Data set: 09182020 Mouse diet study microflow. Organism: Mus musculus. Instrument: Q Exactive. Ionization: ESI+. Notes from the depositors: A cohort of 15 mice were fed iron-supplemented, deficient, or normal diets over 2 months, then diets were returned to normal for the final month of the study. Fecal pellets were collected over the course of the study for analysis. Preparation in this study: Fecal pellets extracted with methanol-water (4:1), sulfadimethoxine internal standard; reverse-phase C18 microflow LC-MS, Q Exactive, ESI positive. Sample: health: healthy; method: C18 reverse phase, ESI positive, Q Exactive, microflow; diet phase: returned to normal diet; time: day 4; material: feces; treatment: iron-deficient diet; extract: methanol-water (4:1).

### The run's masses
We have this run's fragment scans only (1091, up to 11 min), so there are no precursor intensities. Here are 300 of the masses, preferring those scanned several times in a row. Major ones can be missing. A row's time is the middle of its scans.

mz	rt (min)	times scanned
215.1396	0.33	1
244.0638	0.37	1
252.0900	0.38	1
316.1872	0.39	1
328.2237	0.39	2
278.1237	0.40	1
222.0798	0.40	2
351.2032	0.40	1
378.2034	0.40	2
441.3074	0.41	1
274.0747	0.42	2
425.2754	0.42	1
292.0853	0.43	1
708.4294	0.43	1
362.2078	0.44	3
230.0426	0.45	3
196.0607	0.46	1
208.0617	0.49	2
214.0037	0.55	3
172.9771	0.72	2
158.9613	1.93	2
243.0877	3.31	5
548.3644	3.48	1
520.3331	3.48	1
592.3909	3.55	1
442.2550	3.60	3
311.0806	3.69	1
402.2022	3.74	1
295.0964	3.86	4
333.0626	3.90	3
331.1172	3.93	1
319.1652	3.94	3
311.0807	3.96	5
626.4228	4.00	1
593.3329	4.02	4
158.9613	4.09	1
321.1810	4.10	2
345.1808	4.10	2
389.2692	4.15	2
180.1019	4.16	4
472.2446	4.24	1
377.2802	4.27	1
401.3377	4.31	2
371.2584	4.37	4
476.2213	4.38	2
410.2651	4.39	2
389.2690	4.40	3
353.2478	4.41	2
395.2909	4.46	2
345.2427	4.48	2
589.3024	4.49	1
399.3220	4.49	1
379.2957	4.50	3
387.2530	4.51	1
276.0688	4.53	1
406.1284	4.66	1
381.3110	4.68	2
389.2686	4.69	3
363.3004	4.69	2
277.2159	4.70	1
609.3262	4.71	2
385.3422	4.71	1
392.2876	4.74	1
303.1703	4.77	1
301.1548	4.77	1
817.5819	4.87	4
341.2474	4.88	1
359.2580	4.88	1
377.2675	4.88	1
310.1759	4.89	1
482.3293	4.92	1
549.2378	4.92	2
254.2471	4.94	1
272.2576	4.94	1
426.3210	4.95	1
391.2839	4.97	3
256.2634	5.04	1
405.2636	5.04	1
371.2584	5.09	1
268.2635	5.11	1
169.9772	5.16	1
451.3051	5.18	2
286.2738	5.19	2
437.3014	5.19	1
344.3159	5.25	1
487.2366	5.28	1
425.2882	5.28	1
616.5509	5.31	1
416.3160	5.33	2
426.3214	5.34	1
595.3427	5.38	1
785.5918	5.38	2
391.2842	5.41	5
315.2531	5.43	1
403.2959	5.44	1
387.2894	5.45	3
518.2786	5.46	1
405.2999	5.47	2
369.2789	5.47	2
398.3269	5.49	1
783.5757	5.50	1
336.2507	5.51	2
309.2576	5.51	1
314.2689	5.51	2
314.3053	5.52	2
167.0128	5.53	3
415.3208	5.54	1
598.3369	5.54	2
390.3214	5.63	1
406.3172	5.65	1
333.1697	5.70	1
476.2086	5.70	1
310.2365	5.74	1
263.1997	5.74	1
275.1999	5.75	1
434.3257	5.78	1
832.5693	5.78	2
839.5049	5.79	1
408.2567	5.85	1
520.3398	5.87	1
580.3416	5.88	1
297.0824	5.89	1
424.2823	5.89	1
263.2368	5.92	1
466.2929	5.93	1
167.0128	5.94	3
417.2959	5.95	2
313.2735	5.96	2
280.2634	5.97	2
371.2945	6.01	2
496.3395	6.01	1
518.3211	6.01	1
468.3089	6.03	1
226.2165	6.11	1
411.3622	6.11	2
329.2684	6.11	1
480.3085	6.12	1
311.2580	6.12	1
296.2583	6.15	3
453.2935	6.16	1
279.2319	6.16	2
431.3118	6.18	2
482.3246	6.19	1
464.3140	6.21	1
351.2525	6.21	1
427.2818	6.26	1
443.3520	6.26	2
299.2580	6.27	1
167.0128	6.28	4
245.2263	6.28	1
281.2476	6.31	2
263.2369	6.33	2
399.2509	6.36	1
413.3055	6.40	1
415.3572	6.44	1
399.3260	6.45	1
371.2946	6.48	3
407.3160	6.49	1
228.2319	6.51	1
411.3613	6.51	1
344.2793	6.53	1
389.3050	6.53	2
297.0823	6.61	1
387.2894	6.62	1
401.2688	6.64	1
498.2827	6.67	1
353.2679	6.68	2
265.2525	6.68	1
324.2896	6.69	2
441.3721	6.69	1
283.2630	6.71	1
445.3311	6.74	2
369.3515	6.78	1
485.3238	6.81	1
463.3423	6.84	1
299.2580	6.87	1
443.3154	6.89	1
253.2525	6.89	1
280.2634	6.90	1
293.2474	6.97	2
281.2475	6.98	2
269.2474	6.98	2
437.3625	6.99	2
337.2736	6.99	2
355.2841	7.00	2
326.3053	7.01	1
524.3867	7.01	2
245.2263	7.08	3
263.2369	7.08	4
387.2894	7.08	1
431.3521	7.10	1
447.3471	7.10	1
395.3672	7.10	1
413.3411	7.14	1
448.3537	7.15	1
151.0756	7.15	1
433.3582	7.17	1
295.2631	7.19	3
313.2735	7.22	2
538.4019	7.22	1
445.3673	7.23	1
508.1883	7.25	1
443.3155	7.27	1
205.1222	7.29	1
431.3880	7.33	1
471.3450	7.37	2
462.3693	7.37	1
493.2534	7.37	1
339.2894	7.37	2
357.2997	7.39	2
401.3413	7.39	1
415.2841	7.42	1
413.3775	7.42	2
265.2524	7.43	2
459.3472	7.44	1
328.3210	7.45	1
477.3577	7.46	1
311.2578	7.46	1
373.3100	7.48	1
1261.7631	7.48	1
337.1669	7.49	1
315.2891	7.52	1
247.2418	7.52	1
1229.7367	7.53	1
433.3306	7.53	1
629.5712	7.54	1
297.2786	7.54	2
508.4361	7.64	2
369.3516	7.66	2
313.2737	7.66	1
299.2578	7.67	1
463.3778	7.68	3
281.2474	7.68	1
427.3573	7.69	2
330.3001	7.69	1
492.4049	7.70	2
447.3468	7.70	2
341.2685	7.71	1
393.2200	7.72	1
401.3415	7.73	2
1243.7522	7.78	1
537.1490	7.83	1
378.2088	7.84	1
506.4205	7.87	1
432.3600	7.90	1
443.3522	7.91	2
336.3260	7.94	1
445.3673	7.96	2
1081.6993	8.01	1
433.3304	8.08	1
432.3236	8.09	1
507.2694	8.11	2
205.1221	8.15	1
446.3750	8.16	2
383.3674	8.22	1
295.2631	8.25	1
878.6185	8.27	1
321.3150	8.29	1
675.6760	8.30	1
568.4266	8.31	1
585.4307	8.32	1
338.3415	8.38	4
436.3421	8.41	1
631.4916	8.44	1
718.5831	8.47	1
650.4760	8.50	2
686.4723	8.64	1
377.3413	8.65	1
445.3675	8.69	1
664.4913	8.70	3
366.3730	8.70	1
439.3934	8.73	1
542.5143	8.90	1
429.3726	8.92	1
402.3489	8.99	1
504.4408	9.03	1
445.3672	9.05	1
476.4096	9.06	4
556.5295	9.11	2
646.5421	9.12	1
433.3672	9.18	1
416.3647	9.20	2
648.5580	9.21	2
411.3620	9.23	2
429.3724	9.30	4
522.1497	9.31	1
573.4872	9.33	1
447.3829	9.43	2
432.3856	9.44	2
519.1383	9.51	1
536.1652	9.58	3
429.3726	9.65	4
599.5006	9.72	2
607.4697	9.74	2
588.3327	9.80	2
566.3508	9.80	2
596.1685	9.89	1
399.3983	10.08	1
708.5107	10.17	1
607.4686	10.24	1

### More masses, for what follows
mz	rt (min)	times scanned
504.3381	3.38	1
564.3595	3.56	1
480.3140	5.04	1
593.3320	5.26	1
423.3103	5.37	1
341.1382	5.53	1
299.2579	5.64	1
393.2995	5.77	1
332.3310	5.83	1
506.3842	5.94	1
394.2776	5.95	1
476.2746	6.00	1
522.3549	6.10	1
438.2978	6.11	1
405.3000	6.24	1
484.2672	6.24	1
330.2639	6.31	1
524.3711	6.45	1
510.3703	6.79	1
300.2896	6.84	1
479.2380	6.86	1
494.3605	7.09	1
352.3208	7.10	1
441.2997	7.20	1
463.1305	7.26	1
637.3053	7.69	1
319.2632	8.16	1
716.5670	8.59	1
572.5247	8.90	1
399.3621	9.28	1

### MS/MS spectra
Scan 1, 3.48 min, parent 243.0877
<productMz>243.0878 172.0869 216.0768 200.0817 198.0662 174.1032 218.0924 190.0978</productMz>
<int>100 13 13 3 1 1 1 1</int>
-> [M+H]+, C12H10N4O2, Cc1cc2nc3nc(O)nc(O)c3nc2cc1C, lumichrome [level 2].
Assigned peaks: m/z 243.0878 precursor; m/z 216.0768 C11H10N3O2+ (HCN lost); m/z 200.0817 C11H10N3O+ (HNCO lost); m/z 198.0662 C11H8N3O+ (CH3NO lost); m/z 172.0869 C10H10N3+ (C2HNO2 lost)

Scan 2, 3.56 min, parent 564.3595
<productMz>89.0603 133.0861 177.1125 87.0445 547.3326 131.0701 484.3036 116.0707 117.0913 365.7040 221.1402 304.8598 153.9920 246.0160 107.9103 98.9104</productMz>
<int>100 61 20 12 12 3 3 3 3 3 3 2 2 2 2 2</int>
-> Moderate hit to dodecaethylene glycol, OCCOCCOCCOCCOCCOCCOCCOCCOCCOCCOCCOCCO; C24H50O13 as [M+NH4]+. The formula is firmer than the structure.
Assigned peaks: m/z 547.3326 C24H51O13+ (NH3 lost); m/z 177.1125 C8H17O4+; m/z 133.0861 C6H13O3+; m/z 131.0701 C6H11O3+; m/z 117.0913 C6H13O2+; m/z 89.0603 C4H9O2+; m/z 87.0445 C4H7O2+

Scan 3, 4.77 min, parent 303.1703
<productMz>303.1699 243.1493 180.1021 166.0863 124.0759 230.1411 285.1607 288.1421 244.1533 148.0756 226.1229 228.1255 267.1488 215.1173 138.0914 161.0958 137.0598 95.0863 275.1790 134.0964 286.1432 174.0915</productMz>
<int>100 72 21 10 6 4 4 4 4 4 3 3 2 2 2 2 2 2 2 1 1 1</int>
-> [M+H]+ of C17H22N2O3; a weak lead is CCC1=C(C)C(=O)NC1=Cc1[nH]c(C)c(CCC(=O)O)c1C or something close to it. Likely class: Tetrapyrroles and derivatives.
Ranked candidates for C17H22N2O3 [M+H]+: CCC1=C(C)C(=O)NC1=Cc1[nH]c(C)c(CCC(=O)O)c1C, p=29%; CCC1=C(CC)C(=Cc2[nH]cc(CCC(=O)O)c2C)NC1=O, p=5%; CCC1=C(C)C(=O)NC1=Cc1cc(C)c(CCCC(=O)O)[nH]1, p=4%; none of these, p=62%
Assigned peaks: m/z 303.1699 precursor; m/z 285.1607 C17H21N2O2+ (H2O lost); m/z 243.1493 C15H19N2O+ (C2H4O2 lost); m/z 180.1021 C10H14NO2+; m/z 166.0863 C9H12NO2+; m/z 148.0756 C9H10NO+; m/z 124.0759 C7H10NO+

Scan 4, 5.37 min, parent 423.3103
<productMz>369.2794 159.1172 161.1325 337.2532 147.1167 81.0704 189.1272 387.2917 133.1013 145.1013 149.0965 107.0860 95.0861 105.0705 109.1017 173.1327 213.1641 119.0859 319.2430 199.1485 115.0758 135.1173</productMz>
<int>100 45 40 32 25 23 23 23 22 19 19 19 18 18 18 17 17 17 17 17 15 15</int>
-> [M+H]+ of C25H42O5; probably Cholic Acid, Methyl Ester, COC(=O)CCC(C)C1CCC2C3C(O)CC4CC(O)CCC4(C)C3CC(O)C12C or a near isomer.
Assigned peaks: m/z 369.2794 C25H37O2+ (3 H2O lost); m/z 337.2532 C24H33O+; m/z 319.2430 C24H31+; m/z 213.1641 C16H21+; m/z 199.1485 C15H19+; m/z 189.1272 C13H17O+; m/z 173.1327 C13H17+; m/z 161.1325 C12H17+; m/z 159.1172 C12H15+; m/z 149.0965 C10H13O+; m/z 147.1167 C11H15+; m/z 145.1013 C11H13+; m/z 133.1013 C10H13+; m/z 119.0859 C9H11+; m/z 115.0758 C6H11O2+; m/z 109.1017 C8H13+; m/z 107.0860 C8H11+; m/z 105.0705 C8H9+; m/z 95.0861 C7H11+; m/z 81.0704 C6H9+

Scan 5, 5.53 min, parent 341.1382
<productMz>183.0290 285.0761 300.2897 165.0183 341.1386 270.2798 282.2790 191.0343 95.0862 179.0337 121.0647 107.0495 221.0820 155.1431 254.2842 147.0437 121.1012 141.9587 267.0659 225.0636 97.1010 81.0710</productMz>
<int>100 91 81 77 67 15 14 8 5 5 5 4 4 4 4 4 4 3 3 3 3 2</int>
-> [M+H]+ of C20H20O5; probably 6-Prenylnaringenin, CC(C)=CCc1c(O)cc2c(c1O)C(=O)CC(c1ccc(O)cc1)O2 or a near isomer.
Assigned peaks: m/z 341.1386 precursor; m/z 285.0761 C16H13O5+ (C4H8 lost); m/z 221.0820 C12H13O4+; m/z 191.0343 C10H7O4+; m/z 183.0290 C8H7O5+; m/z 179.0337 C9H7O4+; m/z 165.0183 C8H5O4+; m/z 121.0647 C8H9O+; m/z 107.0495 C7H7O+; m/z 95.0862 C7H11+

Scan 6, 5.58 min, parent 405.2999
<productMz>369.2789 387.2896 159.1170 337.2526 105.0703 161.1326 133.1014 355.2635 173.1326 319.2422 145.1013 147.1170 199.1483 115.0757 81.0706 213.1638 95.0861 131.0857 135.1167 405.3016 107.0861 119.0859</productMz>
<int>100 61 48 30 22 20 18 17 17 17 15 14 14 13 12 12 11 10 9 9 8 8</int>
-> Level 2: C25H40O4 | [M+H]+ | COC(=O)CCC(C)C1CCC2C3CC(=O)C4CC(O)CCC4(C)C3CCC12C.
Assigned peaks: m/z 405.3016 precursor; m/z 387.2896 C25H39O3+ (H2O lost); m/z 369.2789 C25H37O2+ (2 H2O lost); m/z 355.2635 C24H35O2+; m/z 337.2526 C24H33O+; m/z 319.2422 C24H31+; m/z 213.1638 C16H21+; m/z 199.1483 C15H19+; m/z 173.1326 C13H17+; m/z 161.1326 C12H17+; m/z 159.1170 C12H15+; m/z 147.1170 C11H15+; m/z 145.1013 C11H13+; m/z 133.1014 C10H13+; m/z 131.0857 C10H11+; m/z 119.0859 C9H11+; m/z 115.0757 C6H11O2+; m/z 107.0861 C8H11+; m/z 105.0703 C8H9+; m/z 95.0861 C7H11+; m/z 81.0706 C6H9+

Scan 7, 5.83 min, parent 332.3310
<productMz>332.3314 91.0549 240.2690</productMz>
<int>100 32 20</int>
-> [M]+ of C23H42N: Benzyl-dimethyl-tetradecylammonium, CCCCCCCCCCCCCC[N+](C)(C)Cc1ccccc1, or an isomer much like it.
Assigned peaks: m/z 332.3314 precursor; m/z 240.2690 C16H34N+ (C7H8 lost); m/z 91.0549 C7H7+

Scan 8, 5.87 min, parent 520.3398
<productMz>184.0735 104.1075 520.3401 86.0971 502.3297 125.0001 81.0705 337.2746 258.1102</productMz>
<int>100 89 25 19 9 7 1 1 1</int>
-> LPC 18:2, C26H50NO7P, [M+H]+; lysophosphatidylcholine by its class-specific fragments.
Assigned peaks: m/z 520.3401 precursor; m/z 502.3297 C26H49NO6P+ (H2O lost); m/z 184.0735 C5H15NO4P+; m/z 125.0001 C2H6O4P+; m/z 104.1075 C5H14NO+; m/z 86.0971 C5H12N+

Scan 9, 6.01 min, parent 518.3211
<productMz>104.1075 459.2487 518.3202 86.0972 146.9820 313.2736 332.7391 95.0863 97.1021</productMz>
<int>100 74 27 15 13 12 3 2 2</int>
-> C24H50NO7P, seen as [M+Na]+: LPC 16:0. Branching and the place of the chain on the backbone are not determined.
Assigned peaks: m/z 518.3202 precursor; m/z 459.2487 C21H41NaO7P+ (C3H9N lost); m/z 313.2736 C19H37O3+; m/z 146.9820 C2H5NaO4P+; m/z 104.1075 C5H14NO+; m/z 95.0863 C7H11+; m/z 86.0972 C5H12N+

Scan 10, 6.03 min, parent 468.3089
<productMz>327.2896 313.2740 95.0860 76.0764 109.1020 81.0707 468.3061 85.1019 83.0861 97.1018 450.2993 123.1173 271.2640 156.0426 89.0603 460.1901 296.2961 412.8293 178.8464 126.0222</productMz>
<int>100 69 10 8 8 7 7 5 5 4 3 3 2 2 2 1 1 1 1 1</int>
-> Fragments are those of a lysophosphatidylethanolamine. Mass fits LPE 17:0, C22H46NO7P, as [M+H]+. The spectrum gives chain length, not branching or attachment site.
Assigned peaks: m/z 468.3061 precursor; m/z 327.2896 C20H39O3+; m/z 313.2740 C19H37O3+; m/z 109.1020 C8H13+; m/z 97.1018 C7H13+; m/z 95.0860 C7H11+; m/z 85.1019 C6H13+; m/z 83.0861 C6H11+; m/z 81.0707 C6H9+; m/z 76.0764 C3H10NO+

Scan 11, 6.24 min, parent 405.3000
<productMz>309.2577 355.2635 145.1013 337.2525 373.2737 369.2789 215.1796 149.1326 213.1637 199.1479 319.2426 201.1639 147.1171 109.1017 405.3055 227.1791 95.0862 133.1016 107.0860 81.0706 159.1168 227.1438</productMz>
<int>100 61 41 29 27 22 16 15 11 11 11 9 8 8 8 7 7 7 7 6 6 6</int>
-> Level 2: methyl (3alpha)-3-hydroxy-12-oxocholan-24-oate | C25H40O4 | [M+H]+ | COC(=O)CCC(C)C1CCC2C3CCC4CC(O)CCC4(C)C3CC(=O)C12C.
Assigned peaks: m/z 405.3055 precursor; m/z 373.2737 C24H37O3+ (CH4O lost); m/z 369.2789 C25H37O2+ (2 H2O lost); m/z 355.2635 C24H35O2+; m/z 337.2525 C24H33O+; m/z 319.2426 C24H31+; m/z 309.2577 C23H33+; m/z 227.1791 C17H23+; m/z 215.1796 C16H23+; m/z 213.1637 C16H21+; m/z 201.1639 C15H21+; m/z 199.1479 C15H19+; m/z 159.1168 C12H15+; m/z 149.1326 C11H17+; m/z 147.1171 C11H15+; m/z 145.1013 C11H13+; m/z 133.1016 C10H13+; m/z 109.1017 C8H13+; m/z 107.0860 C8H11+; m/z 95.0862 C7H11+; m/z 81.0706 C6H9+

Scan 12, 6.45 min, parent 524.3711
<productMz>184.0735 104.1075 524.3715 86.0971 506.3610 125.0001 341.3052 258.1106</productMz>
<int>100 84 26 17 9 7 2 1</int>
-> [M+H]+ of LPC 18:0, C26H54NO7P (rule-based lipid annotation).
Assigned peaks: m/z 524.3715 precursor; m/z 506.3610 C26H53NO6P+ (H2O lost); m/z 184.0735 C5H15NO4P+; m/z 125.0001 C2H6O4P+; m/z 104.1075 C5H14NO+; m/z 86.0971 C5H12N+

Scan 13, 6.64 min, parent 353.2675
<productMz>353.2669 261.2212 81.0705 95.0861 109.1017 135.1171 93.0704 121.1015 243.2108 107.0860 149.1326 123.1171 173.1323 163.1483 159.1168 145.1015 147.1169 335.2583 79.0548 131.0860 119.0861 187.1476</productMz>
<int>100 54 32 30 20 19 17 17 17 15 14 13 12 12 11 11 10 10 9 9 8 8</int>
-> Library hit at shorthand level: MG 18:3 | C21H36O4 | [M+H]+. Double-bond position and branching are not determined.
Assigned peaks: m/z 353.2669 precursor; m/z 335.2583 C21H35O3+ (H2O lost); m/z 261.2212 C18H29O+ (C3H8O3 lost); m/z 243.2108 C18H27+; m/z 173.1323 C13H17+; m/z 163.1483 C12H19+; m/z 159.1168 C12H15+; m/z 149.1326 C11H17+; m/z 147.1169 C11H15+; m/z 145.1015 C11H13+; m/z 131.0860 C10H11+; m/z 123.1171 C9H15+; m/z 119.0861 C9H11+; m/z 109.1017 C8H13+; m/z 107.0860 C8H11+; m/z 95.0861 C7H11+; m/z 93.0704 C7H9+; m/z 81.0705 C6H9+; m/z 79.0548 C6H7+

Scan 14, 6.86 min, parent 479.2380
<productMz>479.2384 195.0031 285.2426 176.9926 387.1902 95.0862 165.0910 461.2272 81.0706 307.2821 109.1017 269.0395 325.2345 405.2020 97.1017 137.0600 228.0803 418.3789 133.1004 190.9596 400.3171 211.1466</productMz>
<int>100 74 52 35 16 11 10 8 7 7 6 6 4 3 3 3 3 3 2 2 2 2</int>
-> Likely the lipid LPG 14:0 (C20H41O9P, [M+Na]+).
Assigned peaks: m/z 479.2384 precursor; m/z 461.2272 C20H39NaO8P+ (H2O lost); m/z 405.2020 C17H35NaO7P+ (C3H6O2 lost); m/z 285.2426 C17H33O3+; m/z 269.0395 C6H15NaO8P+; m/z 195.0031 C3H9NaO6P+; m/z 176.9926 C3H7NaO5P+; m/z 165.0910 C10H13O2+; m/z 109.1017 C8H13+; m/z 95.0862 C7H11+; m/z 81.0706 C6H9+

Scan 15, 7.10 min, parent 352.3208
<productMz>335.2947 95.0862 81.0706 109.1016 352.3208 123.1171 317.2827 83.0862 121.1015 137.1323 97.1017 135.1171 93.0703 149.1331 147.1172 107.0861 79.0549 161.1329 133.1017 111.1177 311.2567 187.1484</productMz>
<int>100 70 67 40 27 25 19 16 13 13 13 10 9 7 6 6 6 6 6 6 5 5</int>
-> A weak lead: FA 22:3, C22H38O2, [M+NH4]+.
Assigned peaks: m/z 352.3208 precursor; m/z 335.2947 C22H39O2+ (NH3 lost); m/z 187.1484 C14H19+; m/z 161.1329 C12H17+; m/z 149.1331 C11H17+; m/z 147.1172 C11H15+; m/z 137.1323 C10H17+; m/z 133.1017 C10H13+; m/z 123.1171 C9H15+; m/z 111.1177 C8H15+; m/z 109.1016 C8H13+; m/z 107.0861 C8H11+; m/z 97.1017 C7H13+; m/z 95.0862 C7H11+; m/z 93.0703 C7H9+; m/z 83.0862 C6H11+; m/z 81.0706 C6H9+; m/z 79.0549 C6H7+

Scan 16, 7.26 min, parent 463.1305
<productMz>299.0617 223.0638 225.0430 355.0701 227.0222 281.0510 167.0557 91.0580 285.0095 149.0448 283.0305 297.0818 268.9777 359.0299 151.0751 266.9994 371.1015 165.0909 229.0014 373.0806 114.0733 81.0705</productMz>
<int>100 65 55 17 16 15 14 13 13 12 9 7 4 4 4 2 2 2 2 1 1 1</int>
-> [M+H-2H2O]+ of C23H25F3N2O5S; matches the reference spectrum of CC1CN(c2ccc(OC(F)(F)F)cc2)CC(C)N1S(=O)(=O)c1cccc2c1CC(C(=O)O)C2.
Assigned peaks: m/z 373.0806 C19H12F3N2O3+ (C4H10S lost); m/z 359.0299 C17H9F2N2O3S+; m/z 355.0701 C19H10F3N2O2+; m/z 299.0617 C16H13NO3S+•; m/z 281.0510 C16H11NO2S+•; m/z 91.0580 C4H11S+

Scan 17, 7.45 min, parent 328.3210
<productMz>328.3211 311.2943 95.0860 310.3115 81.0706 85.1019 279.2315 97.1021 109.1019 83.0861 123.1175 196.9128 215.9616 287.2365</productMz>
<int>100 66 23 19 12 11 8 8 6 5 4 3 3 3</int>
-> [M+H]+ of C20H41NO2; probably NAE 18:0, CCCCCCCCCCCCCCCCCC(=O)NCCO or a near isomer.
Assigned peaks: m/z 328.3211 precursor; m/z 311.2943 C20H39O2+ (NH3 lost); m/z 310.3115 C20H40NO+ (H2O lost); m/z 123.1175 C9H15+; m/z 109.1019 C8H13+; m/z 97.1021 C7H13+; m/z 95.0860 C7H11+; m/z 85.1019 C6H13+; m/z 83.0861 C6H11+; m/z 81.0706 C6H9+

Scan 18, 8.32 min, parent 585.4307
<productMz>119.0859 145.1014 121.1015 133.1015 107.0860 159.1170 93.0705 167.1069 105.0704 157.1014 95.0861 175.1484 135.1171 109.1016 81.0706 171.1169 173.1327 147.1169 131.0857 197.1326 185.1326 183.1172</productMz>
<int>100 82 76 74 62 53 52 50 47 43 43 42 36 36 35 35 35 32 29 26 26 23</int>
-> C40H56O3, seen as [M+H]+. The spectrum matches Antheraxanthin, CC(C=CC=C(C)C=CC1=C(C)CC(O)CC1(C)C)=CC=CC=C(C)C=CC=C(C)C=CC12OC1(C)CC(O)CC2(C)C (MSI level 2).
Assigned peaks: m/z 197.1326 C15H17+; m/z 185.1326 C14H17+; m/z 183.1172 C14H15+; m/z 175.1484 C13H19+; m/z 173.1327 C13H17+; m/z 171.1169 C13H15+; m/z 159.1170 C12H15+; m/z 157.1014 C12H13+; m/z 147.1169 C11H15+; m/z 145.1014 C11H13+; m/z 133.1015 C10H13+; m/z 131.0857 C10H11+; m/z 119.0859 C9H11+; m/z 109.1016 C8H13+; m/z 107.0860 C8H11+; m/z 105.0704 C8H9+; m/z 95.0861 C7H11+; m/z 93.0705 C7H9+

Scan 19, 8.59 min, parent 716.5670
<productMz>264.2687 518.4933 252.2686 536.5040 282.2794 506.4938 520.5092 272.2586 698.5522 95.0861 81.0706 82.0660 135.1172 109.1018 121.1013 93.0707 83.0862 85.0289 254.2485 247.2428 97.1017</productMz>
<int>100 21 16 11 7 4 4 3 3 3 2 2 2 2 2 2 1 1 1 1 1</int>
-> Likely the lipid HexCer 34:1;O3 (C40H77NO9, [M+H]+).
Assigned peaks: m/z 536.5040 C34H66NO3+; m/z 520.5092 C34H66NO2+; m/z 518.4933 C34H64NO2+; m/z 506.4938 C33H64NO2+; m/z 282.2794 C18H36NO+; m/z 264.2687 C18H34N+; m/z 252.2686 C17H34N+

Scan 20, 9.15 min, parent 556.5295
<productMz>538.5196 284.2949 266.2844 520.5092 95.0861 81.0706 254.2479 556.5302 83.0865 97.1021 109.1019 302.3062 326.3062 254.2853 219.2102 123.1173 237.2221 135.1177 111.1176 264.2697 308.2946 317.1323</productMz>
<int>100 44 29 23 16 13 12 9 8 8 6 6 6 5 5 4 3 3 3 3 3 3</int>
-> Lipid Cer 34:0;O3 (C34H69NO4, [M+H]+); chains and positions are not fixed.
Assigned peaks: m/z 556.5302 precursor; m/z 538.5196 C34H68NO3+ (H2O lost); m/z 520.5092 C34H66NO2+ (2 H2O lost); m/z 326.3062 C20H40NO2+; m/z 302.3062 C18H40NO2+; m/z 284.2949 C18H38NO+; m/z 266.2844 C18H36N+; m/z 254.2853 C17H36N+; m/z 254.2479 C16H32NO+; m/z 219.2102 C16H27+; m/z 123.1173 C9H15+; m/z 109.1019 C8H13+; m/z 97.1021 C7H13+; m/z 95.0861 C7H11+; m/z 83.0865 C6H11+; m/z 81.0706 C6H9+

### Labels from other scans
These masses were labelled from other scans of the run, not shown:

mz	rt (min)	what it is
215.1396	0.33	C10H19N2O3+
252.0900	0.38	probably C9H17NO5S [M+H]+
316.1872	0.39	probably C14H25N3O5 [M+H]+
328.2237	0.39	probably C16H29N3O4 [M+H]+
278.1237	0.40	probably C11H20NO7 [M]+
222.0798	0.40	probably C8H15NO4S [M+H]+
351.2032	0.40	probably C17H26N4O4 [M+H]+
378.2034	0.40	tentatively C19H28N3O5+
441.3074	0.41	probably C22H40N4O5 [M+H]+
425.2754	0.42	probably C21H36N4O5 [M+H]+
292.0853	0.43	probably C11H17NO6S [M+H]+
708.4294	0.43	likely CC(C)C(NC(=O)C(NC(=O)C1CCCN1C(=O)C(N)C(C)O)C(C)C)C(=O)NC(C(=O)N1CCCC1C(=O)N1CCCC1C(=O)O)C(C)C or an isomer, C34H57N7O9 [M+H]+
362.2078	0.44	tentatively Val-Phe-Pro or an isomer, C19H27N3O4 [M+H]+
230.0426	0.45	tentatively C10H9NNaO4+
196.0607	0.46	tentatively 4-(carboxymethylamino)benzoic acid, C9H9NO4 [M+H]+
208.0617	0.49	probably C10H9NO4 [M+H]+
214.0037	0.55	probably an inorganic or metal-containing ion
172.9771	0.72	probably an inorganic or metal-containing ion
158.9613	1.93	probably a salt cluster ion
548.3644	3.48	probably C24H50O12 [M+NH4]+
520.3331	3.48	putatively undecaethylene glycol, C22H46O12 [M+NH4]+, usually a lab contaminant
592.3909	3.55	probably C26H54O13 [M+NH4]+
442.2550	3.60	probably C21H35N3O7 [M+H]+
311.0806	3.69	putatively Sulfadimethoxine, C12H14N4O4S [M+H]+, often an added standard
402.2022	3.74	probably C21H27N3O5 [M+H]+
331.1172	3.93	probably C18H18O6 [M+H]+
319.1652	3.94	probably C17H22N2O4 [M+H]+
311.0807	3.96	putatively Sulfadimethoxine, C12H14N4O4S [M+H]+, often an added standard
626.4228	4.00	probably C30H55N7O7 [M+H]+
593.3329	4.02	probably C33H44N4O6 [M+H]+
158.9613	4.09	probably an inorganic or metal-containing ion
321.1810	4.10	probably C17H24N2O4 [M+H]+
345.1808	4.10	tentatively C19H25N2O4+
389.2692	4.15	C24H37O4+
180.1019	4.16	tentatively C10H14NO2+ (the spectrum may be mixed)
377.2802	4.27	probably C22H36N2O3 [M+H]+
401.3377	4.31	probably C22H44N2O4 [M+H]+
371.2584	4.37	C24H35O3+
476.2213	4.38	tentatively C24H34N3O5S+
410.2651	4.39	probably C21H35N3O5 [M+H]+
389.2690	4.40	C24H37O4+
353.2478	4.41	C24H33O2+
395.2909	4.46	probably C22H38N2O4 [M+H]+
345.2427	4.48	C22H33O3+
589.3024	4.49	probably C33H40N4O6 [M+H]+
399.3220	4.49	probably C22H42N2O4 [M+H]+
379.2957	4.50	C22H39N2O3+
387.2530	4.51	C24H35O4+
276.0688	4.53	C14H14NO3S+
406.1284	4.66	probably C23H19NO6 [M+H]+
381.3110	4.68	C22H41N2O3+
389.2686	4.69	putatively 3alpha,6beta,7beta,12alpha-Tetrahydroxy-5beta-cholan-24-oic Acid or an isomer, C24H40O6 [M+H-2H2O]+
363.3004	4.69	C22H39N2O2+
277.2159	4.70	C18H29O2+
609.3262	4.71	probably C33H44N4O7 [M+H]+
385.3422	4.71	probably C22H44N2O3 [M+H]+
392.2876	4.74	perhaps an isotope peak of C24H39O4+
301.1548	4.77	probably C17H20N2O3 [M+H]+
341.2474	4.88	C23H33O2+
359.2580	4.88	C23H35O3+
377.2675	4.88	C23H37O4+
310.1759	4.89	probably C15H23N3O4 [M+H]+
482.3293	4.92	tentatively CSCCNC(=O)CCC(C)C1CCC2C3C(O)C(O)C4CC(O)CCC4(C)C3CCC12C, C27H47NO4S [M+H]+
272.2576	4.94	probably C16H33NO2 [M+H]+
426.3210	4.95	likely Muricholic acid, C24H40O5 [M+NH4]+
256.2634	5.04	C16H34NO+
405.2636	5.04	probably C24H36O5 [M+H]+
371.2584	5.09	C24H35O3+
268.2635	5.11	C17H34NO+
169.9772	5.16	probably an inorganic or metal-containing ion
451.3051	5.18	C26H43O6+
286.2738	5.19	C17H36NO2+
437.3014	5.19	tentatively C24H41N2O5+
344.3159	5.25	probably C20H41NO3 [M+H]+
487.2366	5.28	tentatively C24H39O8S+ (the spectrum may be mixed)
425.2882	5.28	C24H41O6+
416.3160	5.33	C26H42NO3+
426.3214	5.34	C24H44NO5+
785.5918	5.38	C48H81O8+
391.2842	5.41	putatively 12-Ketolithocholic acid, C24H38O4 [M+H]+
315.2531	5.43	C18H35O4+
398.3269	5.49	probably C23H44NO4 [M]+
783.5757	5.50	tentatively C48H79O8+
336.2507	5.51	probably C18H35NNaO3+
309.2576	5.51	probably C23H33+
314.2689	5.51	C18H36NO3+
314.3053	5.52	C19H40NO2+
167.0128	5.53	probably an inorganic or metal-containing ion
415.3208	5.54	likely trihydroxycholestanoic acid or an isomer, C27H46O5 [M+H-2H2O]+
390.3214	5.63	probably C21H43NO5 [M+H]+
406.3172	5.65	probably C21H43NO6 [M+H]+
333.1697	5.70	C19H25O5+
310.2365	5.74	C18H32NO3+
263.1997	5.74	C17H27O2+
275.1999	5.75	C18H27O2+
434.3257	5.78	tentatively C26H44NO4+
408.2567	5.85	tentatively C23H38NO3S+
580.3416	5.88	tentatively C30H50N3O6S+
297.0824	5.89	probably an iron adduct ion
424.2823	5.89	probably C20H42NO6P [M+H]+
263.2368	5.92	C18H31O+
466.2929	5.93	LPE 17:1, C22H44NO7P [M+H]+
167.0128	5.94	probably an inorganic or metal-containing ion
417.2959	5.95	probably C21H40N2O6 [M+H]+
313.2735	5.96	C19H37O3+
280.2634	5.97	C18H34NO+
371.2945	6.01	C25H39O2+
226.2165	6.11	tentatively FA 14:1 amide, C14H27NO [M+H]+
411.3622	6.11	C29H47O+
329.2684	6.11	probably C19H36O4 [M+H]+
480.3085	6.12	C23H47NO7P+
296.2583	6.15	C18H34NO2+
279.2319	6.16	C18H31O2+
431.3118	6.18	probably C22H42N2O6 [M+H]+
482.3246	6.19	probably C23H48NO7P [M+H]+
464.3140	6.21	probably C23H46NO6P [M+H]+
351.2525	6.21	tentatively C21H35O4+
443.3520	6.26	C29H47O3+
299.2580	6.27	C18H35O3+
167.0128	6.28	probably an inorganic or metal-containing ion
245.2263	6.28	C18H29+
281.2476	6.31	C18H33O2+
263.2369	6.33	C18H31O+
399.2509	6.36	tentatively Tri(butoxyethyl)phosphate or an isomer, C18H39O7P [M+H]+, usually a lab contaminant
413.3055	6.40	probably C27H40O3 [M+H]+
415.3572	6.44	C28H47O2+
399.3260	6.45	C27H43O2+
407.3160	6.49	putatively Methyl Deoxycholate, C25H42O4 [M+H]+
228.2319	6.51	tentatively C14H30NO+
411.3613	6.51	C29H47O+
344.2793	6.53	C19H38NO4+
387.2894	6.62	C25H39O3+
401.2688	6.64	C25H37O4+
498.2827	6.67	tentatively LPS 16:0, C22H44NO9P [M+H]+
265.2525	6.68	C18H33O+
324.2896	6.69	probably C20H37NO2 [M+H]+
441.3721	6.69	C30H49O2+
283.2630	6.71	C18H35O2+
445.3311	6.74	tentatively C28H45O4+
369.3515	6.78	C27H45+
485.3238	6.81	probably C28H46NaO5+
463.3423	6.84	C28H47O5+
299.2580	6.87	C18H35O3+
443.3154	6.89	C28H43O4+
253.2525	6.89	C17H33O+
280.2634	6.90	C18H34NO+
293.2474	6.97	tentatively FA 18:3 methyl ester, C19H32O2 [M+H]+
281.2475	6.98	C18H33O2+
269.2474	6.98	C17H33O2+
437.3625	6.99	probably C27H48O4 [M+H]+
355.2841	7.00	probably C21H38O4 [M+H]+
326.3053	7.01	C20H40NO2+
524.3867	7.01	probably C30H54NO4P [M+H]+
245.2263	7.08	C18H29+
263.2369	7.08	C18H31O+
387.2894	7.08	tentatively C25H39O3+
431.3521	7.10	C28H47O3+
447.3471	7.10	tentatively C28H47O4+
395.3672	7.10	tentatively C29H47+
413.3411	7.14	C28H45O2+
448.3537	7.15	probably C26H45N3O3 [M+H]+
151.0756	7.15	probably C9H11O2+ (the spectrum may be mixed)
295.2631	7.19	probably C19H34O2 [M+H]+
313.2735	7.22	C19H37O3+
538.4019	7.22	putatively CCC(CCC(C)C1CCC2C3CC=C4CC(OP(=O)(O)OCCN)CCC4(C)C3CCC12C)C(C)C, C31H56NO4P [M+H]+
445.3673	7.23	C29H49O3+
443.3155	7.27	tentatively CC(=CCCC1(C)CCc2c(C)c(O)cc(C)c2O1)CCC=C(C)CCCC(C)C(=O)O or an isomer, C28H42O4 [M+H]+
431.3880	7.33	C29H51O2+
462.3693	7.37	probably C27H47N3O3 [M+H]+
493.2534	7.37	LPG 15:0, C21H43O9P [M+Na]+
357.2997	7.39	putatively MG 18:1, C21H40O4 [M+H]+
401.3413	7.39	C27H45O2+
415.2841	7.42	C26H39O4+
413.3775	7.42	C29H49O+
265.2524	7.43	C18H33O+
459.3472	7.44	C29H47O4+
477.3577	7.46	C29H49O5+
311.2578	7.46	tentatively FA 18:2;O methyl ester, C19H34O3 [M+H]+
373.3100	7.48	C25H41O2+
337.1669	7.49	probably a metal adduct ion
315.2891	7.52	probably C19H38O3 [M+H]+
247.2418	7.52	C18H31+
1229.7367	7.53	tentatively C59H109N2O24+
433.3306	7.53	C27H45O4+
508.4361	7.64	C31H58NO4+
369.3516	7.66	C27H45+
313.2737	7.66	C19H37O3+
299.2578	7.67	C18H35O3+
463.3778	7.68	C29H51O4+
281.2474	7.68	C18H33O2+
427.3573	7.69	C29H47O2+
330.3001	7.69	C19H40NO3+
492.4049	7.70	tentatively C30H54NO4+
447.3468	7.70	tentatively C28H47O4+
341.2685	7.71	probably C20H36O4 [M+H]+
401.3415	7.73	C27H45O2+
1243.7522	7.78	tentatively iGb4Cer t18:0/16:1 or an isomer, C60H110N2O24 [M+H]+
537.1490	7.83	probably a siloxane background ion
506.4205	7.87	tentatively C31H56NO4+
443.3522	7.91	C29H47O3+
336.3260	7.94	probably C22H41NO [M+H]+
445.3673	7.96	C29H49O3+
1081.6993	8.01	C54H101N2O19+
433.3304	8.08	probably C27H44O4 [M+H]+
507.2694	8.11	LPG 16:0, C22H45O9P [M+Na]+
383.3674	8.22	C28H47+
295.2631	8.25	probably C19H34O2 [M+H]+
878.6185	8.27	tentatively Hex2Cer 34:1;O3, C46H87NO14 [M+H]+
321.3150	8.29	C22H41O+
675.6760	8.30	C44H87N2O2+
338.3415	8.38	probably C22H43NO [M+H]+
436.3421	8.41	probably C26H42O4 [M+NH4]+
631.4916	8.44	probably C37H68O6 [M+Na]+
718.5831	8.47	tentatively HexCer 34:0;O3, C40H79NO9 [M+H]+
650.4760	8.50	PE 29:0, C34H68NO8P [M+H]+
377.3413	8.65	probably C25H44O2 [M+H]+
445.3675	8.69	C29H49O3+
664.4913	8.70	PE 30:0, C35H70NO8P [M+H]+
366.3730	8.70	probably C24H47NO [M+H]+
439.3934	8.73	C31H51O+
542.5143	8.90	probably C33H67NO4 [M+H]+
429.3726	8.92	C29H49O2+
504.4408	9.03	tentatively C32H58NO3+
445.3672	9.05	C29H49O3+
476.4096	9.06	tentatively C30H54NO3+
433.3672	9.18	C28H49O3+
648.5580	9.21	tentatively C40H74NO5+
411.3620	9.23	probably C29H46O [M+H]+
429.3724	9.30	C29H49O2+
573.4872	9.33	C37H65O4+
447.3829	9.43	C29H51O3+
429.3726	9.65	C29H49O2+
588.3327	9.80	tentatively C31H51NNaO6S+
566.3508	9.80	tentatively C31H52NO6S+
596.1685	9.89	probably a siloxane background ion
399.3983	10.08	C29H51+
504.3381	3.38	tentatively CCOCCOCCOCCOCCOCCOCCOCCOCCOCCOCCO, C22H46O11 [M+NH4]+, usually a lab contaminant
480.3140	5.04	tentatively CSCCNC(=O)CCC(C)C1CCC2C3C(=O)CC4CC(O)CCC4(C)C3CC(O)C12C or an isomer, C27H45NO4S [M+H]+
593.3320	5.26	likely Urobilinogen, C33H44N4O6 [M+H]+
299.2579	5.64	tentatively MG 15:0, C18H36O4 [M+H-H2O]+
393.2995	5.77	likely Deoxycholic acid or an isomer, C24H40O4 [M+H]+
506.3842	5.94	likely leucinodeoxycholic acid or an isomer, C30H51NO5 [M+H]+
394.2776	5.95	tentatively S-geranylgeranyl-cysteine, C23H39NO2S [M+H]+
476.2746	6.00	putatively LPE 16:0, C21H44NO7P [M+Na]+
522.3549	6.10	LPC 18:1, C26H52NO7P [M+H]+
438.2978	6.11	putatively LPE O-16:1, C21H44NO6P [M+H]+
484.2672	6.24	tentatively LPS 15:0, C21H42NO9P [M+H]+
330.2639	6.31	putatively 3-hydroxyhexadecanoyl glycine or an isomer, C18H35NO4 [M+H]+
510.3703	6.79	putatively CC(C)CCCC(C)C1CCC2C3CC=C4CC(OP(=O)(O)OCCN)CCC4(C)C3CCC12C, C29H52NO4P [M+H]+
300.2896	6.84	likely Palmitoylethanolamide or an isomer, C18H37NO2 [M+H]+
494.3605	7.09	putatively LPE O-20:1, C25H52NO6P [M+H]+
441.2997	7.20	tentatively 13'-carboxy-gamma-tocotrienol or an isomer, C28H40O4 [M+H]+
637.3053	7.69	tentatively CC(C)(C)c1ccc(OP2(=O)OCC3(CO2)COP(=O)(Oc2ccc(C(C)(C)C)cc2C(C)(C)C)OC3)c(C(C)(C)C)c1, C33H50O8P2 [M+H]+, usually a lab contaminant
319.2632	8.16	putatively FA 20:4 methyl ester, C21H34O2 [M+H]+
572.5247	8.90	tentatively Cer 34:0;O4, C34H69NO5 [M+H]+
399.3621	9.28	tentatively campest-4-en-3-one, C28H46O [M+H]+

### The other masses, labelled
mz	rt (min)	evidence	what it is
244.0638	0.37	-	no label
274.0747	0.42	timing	probably [M+H-H2O]+ of the molecule that gives 292.0853 (C11H17NO6S)
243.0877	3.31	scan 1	putatively lumichrome, C12H10N4O2 [M+H]+
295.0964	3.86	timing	probably [M+H-2H2O]+ of the molecule that gives 331.1172 (C18H18O6)
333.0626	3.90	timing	probably [M+Na]+ of the molecule that gives 311.0807 (putatively Sulfadimethoxine), often an added standard
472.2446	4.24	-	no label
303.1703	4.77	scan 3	tentatively CCC1=C(C)C(=O)NC1=Cc1[nH]c(C)c(CCC(=O)O)c1C or an isomer, C17H22N2O3 [M+H]+
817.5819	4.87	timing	probably [2M+H]+ of the molecule that gives 426.3210 (likely Muricholic acid)
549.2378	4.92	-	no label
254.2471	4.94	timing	probably [M+H-H2O]+ of the molecule that gives 272.2576 (C16H33NO2)
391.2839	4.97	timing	probably [M+H-H2O]+ of the molecule that gives 426.3210 (likely Muricholic acid)
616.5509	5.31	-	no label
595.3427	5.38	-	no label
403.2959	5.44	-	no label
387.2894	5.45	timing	probably [M+H-H2O]+ of the molecule that gives 405.2999 (C25H40O4)
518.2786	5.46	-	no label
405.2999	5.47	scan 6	putatively COC(=O)CCC(C)C1CCC2C3CC(=O)C4CC(O)CCC4(C)C3CCC12C, C25H40O4 [M+H]+
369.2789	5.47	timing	probably [M+H-2H2O]+ of the molecule that gives 405.2999 (C25H40O4)
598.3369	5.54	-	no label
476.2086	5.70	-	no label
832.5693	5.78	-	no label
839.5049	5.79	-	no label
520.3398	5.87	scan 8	LPC 18:2, C26H50NO7P [M+H]+
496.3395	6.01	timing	probably [M+H]+ of the molecule that gives 518.3211 (putatively LPC 16:0)
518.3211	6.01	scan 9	putatively LPC 16:0, C24H50NO7P [M+Na]+
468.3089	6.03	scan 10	LPE 17:0, C22H46NO7P [M+H]+
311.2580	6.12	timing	probably [M+H-H2O]+ of the molecule that gives 329.2684 (C19H36O4)
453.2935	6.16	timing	probably [M+Na]+ of the molecule that gives 431.3118 (C22H42N2O6)
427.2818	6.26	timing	probably [M+Na]+ of the molecule that gives 405.3000 (C25H40O4)
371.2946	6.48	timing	probably [M+H-2H2O]+ of the molecule that gives 407.3160 (putatively Methyl Deoxycholate)
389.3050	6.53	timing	probably [M+H-H2O]+ of the molecule that gives 407.3160 (putatively Methyl Deoxycholate)
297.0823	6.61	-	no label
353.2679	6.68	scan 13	putatively MG 18:3, C21H36O4 [M+H]+
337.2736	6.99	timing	probably [M+H-H2O]+ of the molecule that gives 355.2841 (C21H38O4)
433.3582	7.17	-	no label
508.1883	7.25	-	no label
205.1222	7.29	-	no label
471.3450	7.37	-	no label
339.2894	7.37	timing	probably [M+H-H2O]+ of the molecule that gives 357.2997 (putatively MG 18:1)
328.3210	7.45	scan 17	likely NAE 18:0 or an isomer, C20H41NO2 [M+H]+
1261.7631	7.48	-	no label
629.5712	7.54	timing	probably [2M+H]+ of the molecule that gives 315.2891 (C19H38O3)
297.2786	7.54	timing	probably [M+H-H2O]+ of the molecule that gives 315.2891 (C19H38O3)
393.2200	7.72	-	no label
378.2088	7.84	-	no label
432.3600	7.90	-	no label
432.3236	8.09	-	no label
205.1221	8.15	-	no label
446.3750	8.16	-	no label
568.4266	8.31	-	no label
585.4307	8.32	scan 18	putatively Antheraxanthin, C40H56O3 [M+H]+
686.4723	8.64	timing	probably [M+Na]+ of the molecule that gives 664.4913 (PE 30:0)
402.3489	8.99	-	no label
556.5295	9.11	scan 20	Cer 34:0;O3, C34H69NO4 [M+H]+
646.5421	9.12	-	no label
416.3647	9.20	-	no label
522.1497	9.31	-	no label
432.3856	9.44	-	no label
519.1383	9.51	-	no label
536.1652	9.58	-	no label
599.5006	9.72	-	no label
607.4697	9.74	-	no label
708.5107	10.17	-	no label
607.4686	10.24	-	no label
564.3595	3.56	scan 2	tentatively dodecaethylene glycol or an isomer, C24H50O13 [M+NH4]+, usually a lab contaminant
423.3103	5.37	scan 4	likely Cholic Acid, Methyl Ester or an isomer, C25H42O5 [M+H]+
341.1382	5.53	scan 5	likely 6-Prenylnaringenin or an isomer, C20H20O5 [M+H]+
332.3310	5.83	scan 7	Benzyl-dimethyl-tetradecylammonium or an isomer, C23H42N [M]+, usually a lab contaminant
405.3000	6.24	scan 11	putatively methyl (3alpha)-3-hydroxy-12-oxocholan-24-oate, C25H40O4 [M+H]+
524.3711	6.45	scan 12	LPC 18:0, C26H54NO7P [M+H]+
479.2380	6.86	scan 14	likely LPG 14:0, C20H41O9P [M+Na]+
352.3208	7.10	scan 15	tentatively FA 22:3, C22H38O2 [M+NH4]+
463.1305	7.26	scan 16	putatively CC1CN(c2ccc(OC(F)(F)F)cc2)CC(C)N1S(=O)(=O)c1cccc2c1CC(C(=O)O)C2, C23H25F3N2O5S [M+H-2H2O]+
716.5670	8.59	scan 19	likely HexCer 34:1;O3, C40H77NO9 [M+H]+

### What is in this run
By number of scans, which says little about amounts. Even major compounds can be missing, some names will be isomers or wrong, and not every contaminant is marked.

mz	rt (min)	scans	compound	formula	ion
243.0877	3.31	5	putatively lumichrome	C12H10N4O2	[M+H]+
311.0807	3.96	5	putatively Sulfadimethoxine, often an added standard	C12H14N4O4S	[M+H]+
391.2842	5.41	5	putatively 12-Ketolithocholic acid	C24H38O4	[M+H]+
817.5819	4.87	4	likely Muricholic acid	C24H40O5	probably [2M+H]+
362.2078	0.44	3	tentatively Val-Phe-Pro or an isomer	C19H27N3O4	[M+H]+
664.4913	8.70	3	PE 30:0	C35H70NO8P	[M+H]+
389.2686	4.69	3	putatively 3alpha,6beta,7beta,12alpha-Tetrahydroxy-5beta-cholan-24-oic Acid or an isomer	C24H40O6	[M+H-2H2O]+
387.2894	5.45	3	putatively COC(=O)CCC(C)C1CCC2C3CC(=O)C4CC(O)CCC4(C)C3CCC12C	C25H40O4	probably [M+H-H2O]+
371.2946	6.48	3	putatively Methyl Deoxycholate	C25H42O4	probably [M+H-2H2O]+
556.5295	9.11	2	Cer 34:0;O3	C34H69NO4	[M+H]+
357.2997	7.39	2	putatively MG 18:1	C21H40O4	[M+H]+
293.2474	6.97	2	tentatively FA 18:3 methyl ester	C19H32O2	[M+H]+
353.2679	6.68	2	putatively MG 18:3	C21H36O4	[M+H]+
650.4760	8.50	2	PE 29:0	C34H68NO8P	[M+H]+
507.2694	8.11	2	LPG 16:0	C22H45O9P	[M+Na]+
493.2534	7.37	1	LPG 15:0	C21H43O9P	[M+Na]+
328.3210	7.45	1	likely NAE 18:0 or an isomer	C20H41NO2	[M+H]+
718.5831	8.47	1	tentatively HexCer 34:0;O3	C40H79NO9	[M+H]+
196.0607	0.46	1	tentatively 4-(carboxymethylamino)benzoic acid	C9H9NO4	[M+H]+
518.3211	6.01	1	putatively LPC 16:0	C24H50NO7P	[M+Na]+
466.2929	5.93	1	LPE 17:1	C22H44NO7P	[M+H]+
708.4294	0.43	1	likely CC(C)C(NC(=O)C(NC(=O)C1CCCN1C(=O)C(N)C(C)O)C(C)C)C(=O)NC(C(=O)N1CCCC1C(=O)N1CCCC1C(=O)O)C(C)C or an isomer	C34H57N7O9	[M+H]+
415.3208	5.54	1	likely trihydroxycholestanoic acid or an isomer	C27H46O5	[M+H-2H2O]+
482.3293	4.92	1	tentatively CSCCNC(=O)CCC(C)C1CCC2C3C(O)C(O)C4CC(O)CCC4(C)C3CCC12C	C27H47NO4S	[M+H]+
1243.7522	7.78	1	tentatively iGb4Cer t18:0/16:1 or an isomer	C60H110N2O24	[M+H]+
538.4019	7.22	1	putatively CCC(CCC(C)C1CCC2C3CC=C4CC(OP(=O)(O)OCCN)CCC4(C)C3CCC12C)C(C)C	C31H56NO4P	[M+H]+
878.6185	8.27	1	tentatively Hex2Cer 34:1;O3	C46H87NO14	[M+H]+
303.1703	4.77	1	tentatively CCC1=C(C)C(=O)NC1=Cc1[nH]c(C)c(CCC(=O)O)c1C or an isomer	C17H22N2O3	[M+H]+
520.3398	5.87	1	LPC 18:2	C26H50NO7P	[M+H]+
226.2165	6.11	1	tentatively FA 14:1 amide	C14H27NO	[M+H]+
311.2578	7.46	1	tentatively FA 18:2;O methyl ester	C19H34O3	[M+H]+
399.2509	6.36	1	tentatively Tri(butoxyethyl)phosphate or an isomer, usually a lab contaminant	C18H39O7P	[M+H]+
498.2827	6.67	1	tentatively LPS 16:0	C22H44NO9P	[M+H]+
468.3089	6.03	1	LPE 17:0	C22H46NO7P	[M+H]+
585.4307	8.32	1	putatively Antheraxanthin	C40H56O3	[M+H]+
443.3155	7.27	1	tentatively CC(=CCCC1(C)CCc2c(C)c(O)cc(C)c2O1)CCC=C(C)CCCC(C)C(=O)O or an isomer	C28H42O4	[M+H]+
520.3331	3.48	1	putatively undecaethylene glycol, usually a lab contaminant	C22H46O12	[M+NH4]+
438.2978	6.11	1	putatively LPE O-16:1	C21H44NO6P	[M+H]+
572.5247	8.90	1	tentatively Cer 34:0;O4	C34H69NO5	[M+H]+
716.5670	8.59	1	likely HexCer 34:1;O3	C40H77NO9	[M+H]+
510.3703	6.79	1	putatively CC(C)CCCC(C)C1CCC2C3CC=C4CC(OP(=O)(O)OCCN)CCC4(C)C3CCC12C	C29H52NO4P	[M+H]+
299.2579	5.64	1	tentatively MG 15:0	C18H36O4	[M+H-H2O]+
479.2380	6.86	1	likely LPG 14:0	C20H41O9P	[M+Na]+
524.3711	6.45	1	LPC 18:0	C26H54NO7P	[M+H]+
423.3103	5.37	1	likely Cholic Acid, Methyl Ester or an isomer	C25H42O5	[M+H]+
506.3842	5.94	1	likely leucinodeoxycholic acid or an isomer	C30H51NO5	[M+H]+
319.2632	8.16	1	putatively FA 20:4 methyl ester	C21H34O2	[M+H]+
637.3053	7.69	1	tentatively CC(C)(C)c1ccc(OP2(=O)OCC3(CO2)COP(=O)(Oc2ccc(C(C)(C)C)cc2C(C)(C)C)OC3)c(C(C)(C)C)c1, usually a lab contaminant	C33H50O8P2	[M+H]+
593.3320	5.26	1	likely Urobilinogen	C33H44N4O6	[M+H]+
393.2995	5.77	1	likely Deoxycholic acid or an isomer	C24H40O4	[M+H]+
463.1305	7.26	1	putatively CC1CN(c2ccc(OC(F)(F)F)cc2)CC(C)N1S(=O)(=O)c1cccc2c1CC(C(=O)O)C2	C23H25F3N2O5S	[M+H-2H2O]+
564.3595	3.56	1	tentatively dodecaethylene glycol or an isomer, usually a lab contaminant	C24H50O13	[M+NH4]+
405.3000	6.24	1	putatively methyl (3alpha)-3-hydroxy-12-oxocholan-24-oate	C25H40O4	[M+H]+
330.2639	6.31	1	putatively 3-hydroxyhexadecanoyl glycine or an isomer	C18H35NO4	[M+H]+
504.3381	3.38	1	tentatively CCOCCOCCOCCOCCOCCOCCOCCOCCOCCOCCO, usually a lab contaminant	C22H46O11	[M+NH4]+
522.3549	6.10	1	LPC 18:1	C26H52NO7P	[M+H]+
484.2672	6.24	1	tentatively LPS 15:0	C21H42NO9P	[M+H]+
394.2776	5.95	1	tentatively S-geranylgeranyl-cysteine	C23H39NO2S	[M+H]+
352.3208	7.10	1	tentatively FA 22:3	C22H38O2	[M+NH4]+
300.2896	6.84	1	likely Palmitoylethanolamide or an isomer	C18H37NO2	[M+H]+
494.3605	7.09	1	putatively LPE O-20:1	C25H52NO6P	[M+H]+
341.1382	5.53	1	likely 6-Prenylnaringenin or an isomer	C20H20O5	[M+H]+
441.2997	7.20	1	tentatively 13'-carboxy-gamma-tocotrienol or an isomer	C28H40O4	[M+H]+
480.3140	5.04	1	tentatively CSCCNC(=O)CCC(C)C1CCC2C3C(=O)CC4CC(O)CCC4(C)C3CC(O)C12C or an isomer	C27H45NO4S	[M+H]+
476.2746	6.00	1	putatively LPE 16:0	C21H44NO7P	[M+Na]+
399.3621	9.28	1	tentatively campest-4-en-3-one	C28H46O	[M+H]+
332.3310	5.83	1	Benzyl-dimethyl-tetradecylammonium or an isomer, usually a lab contaminant	C23H42N	[M]+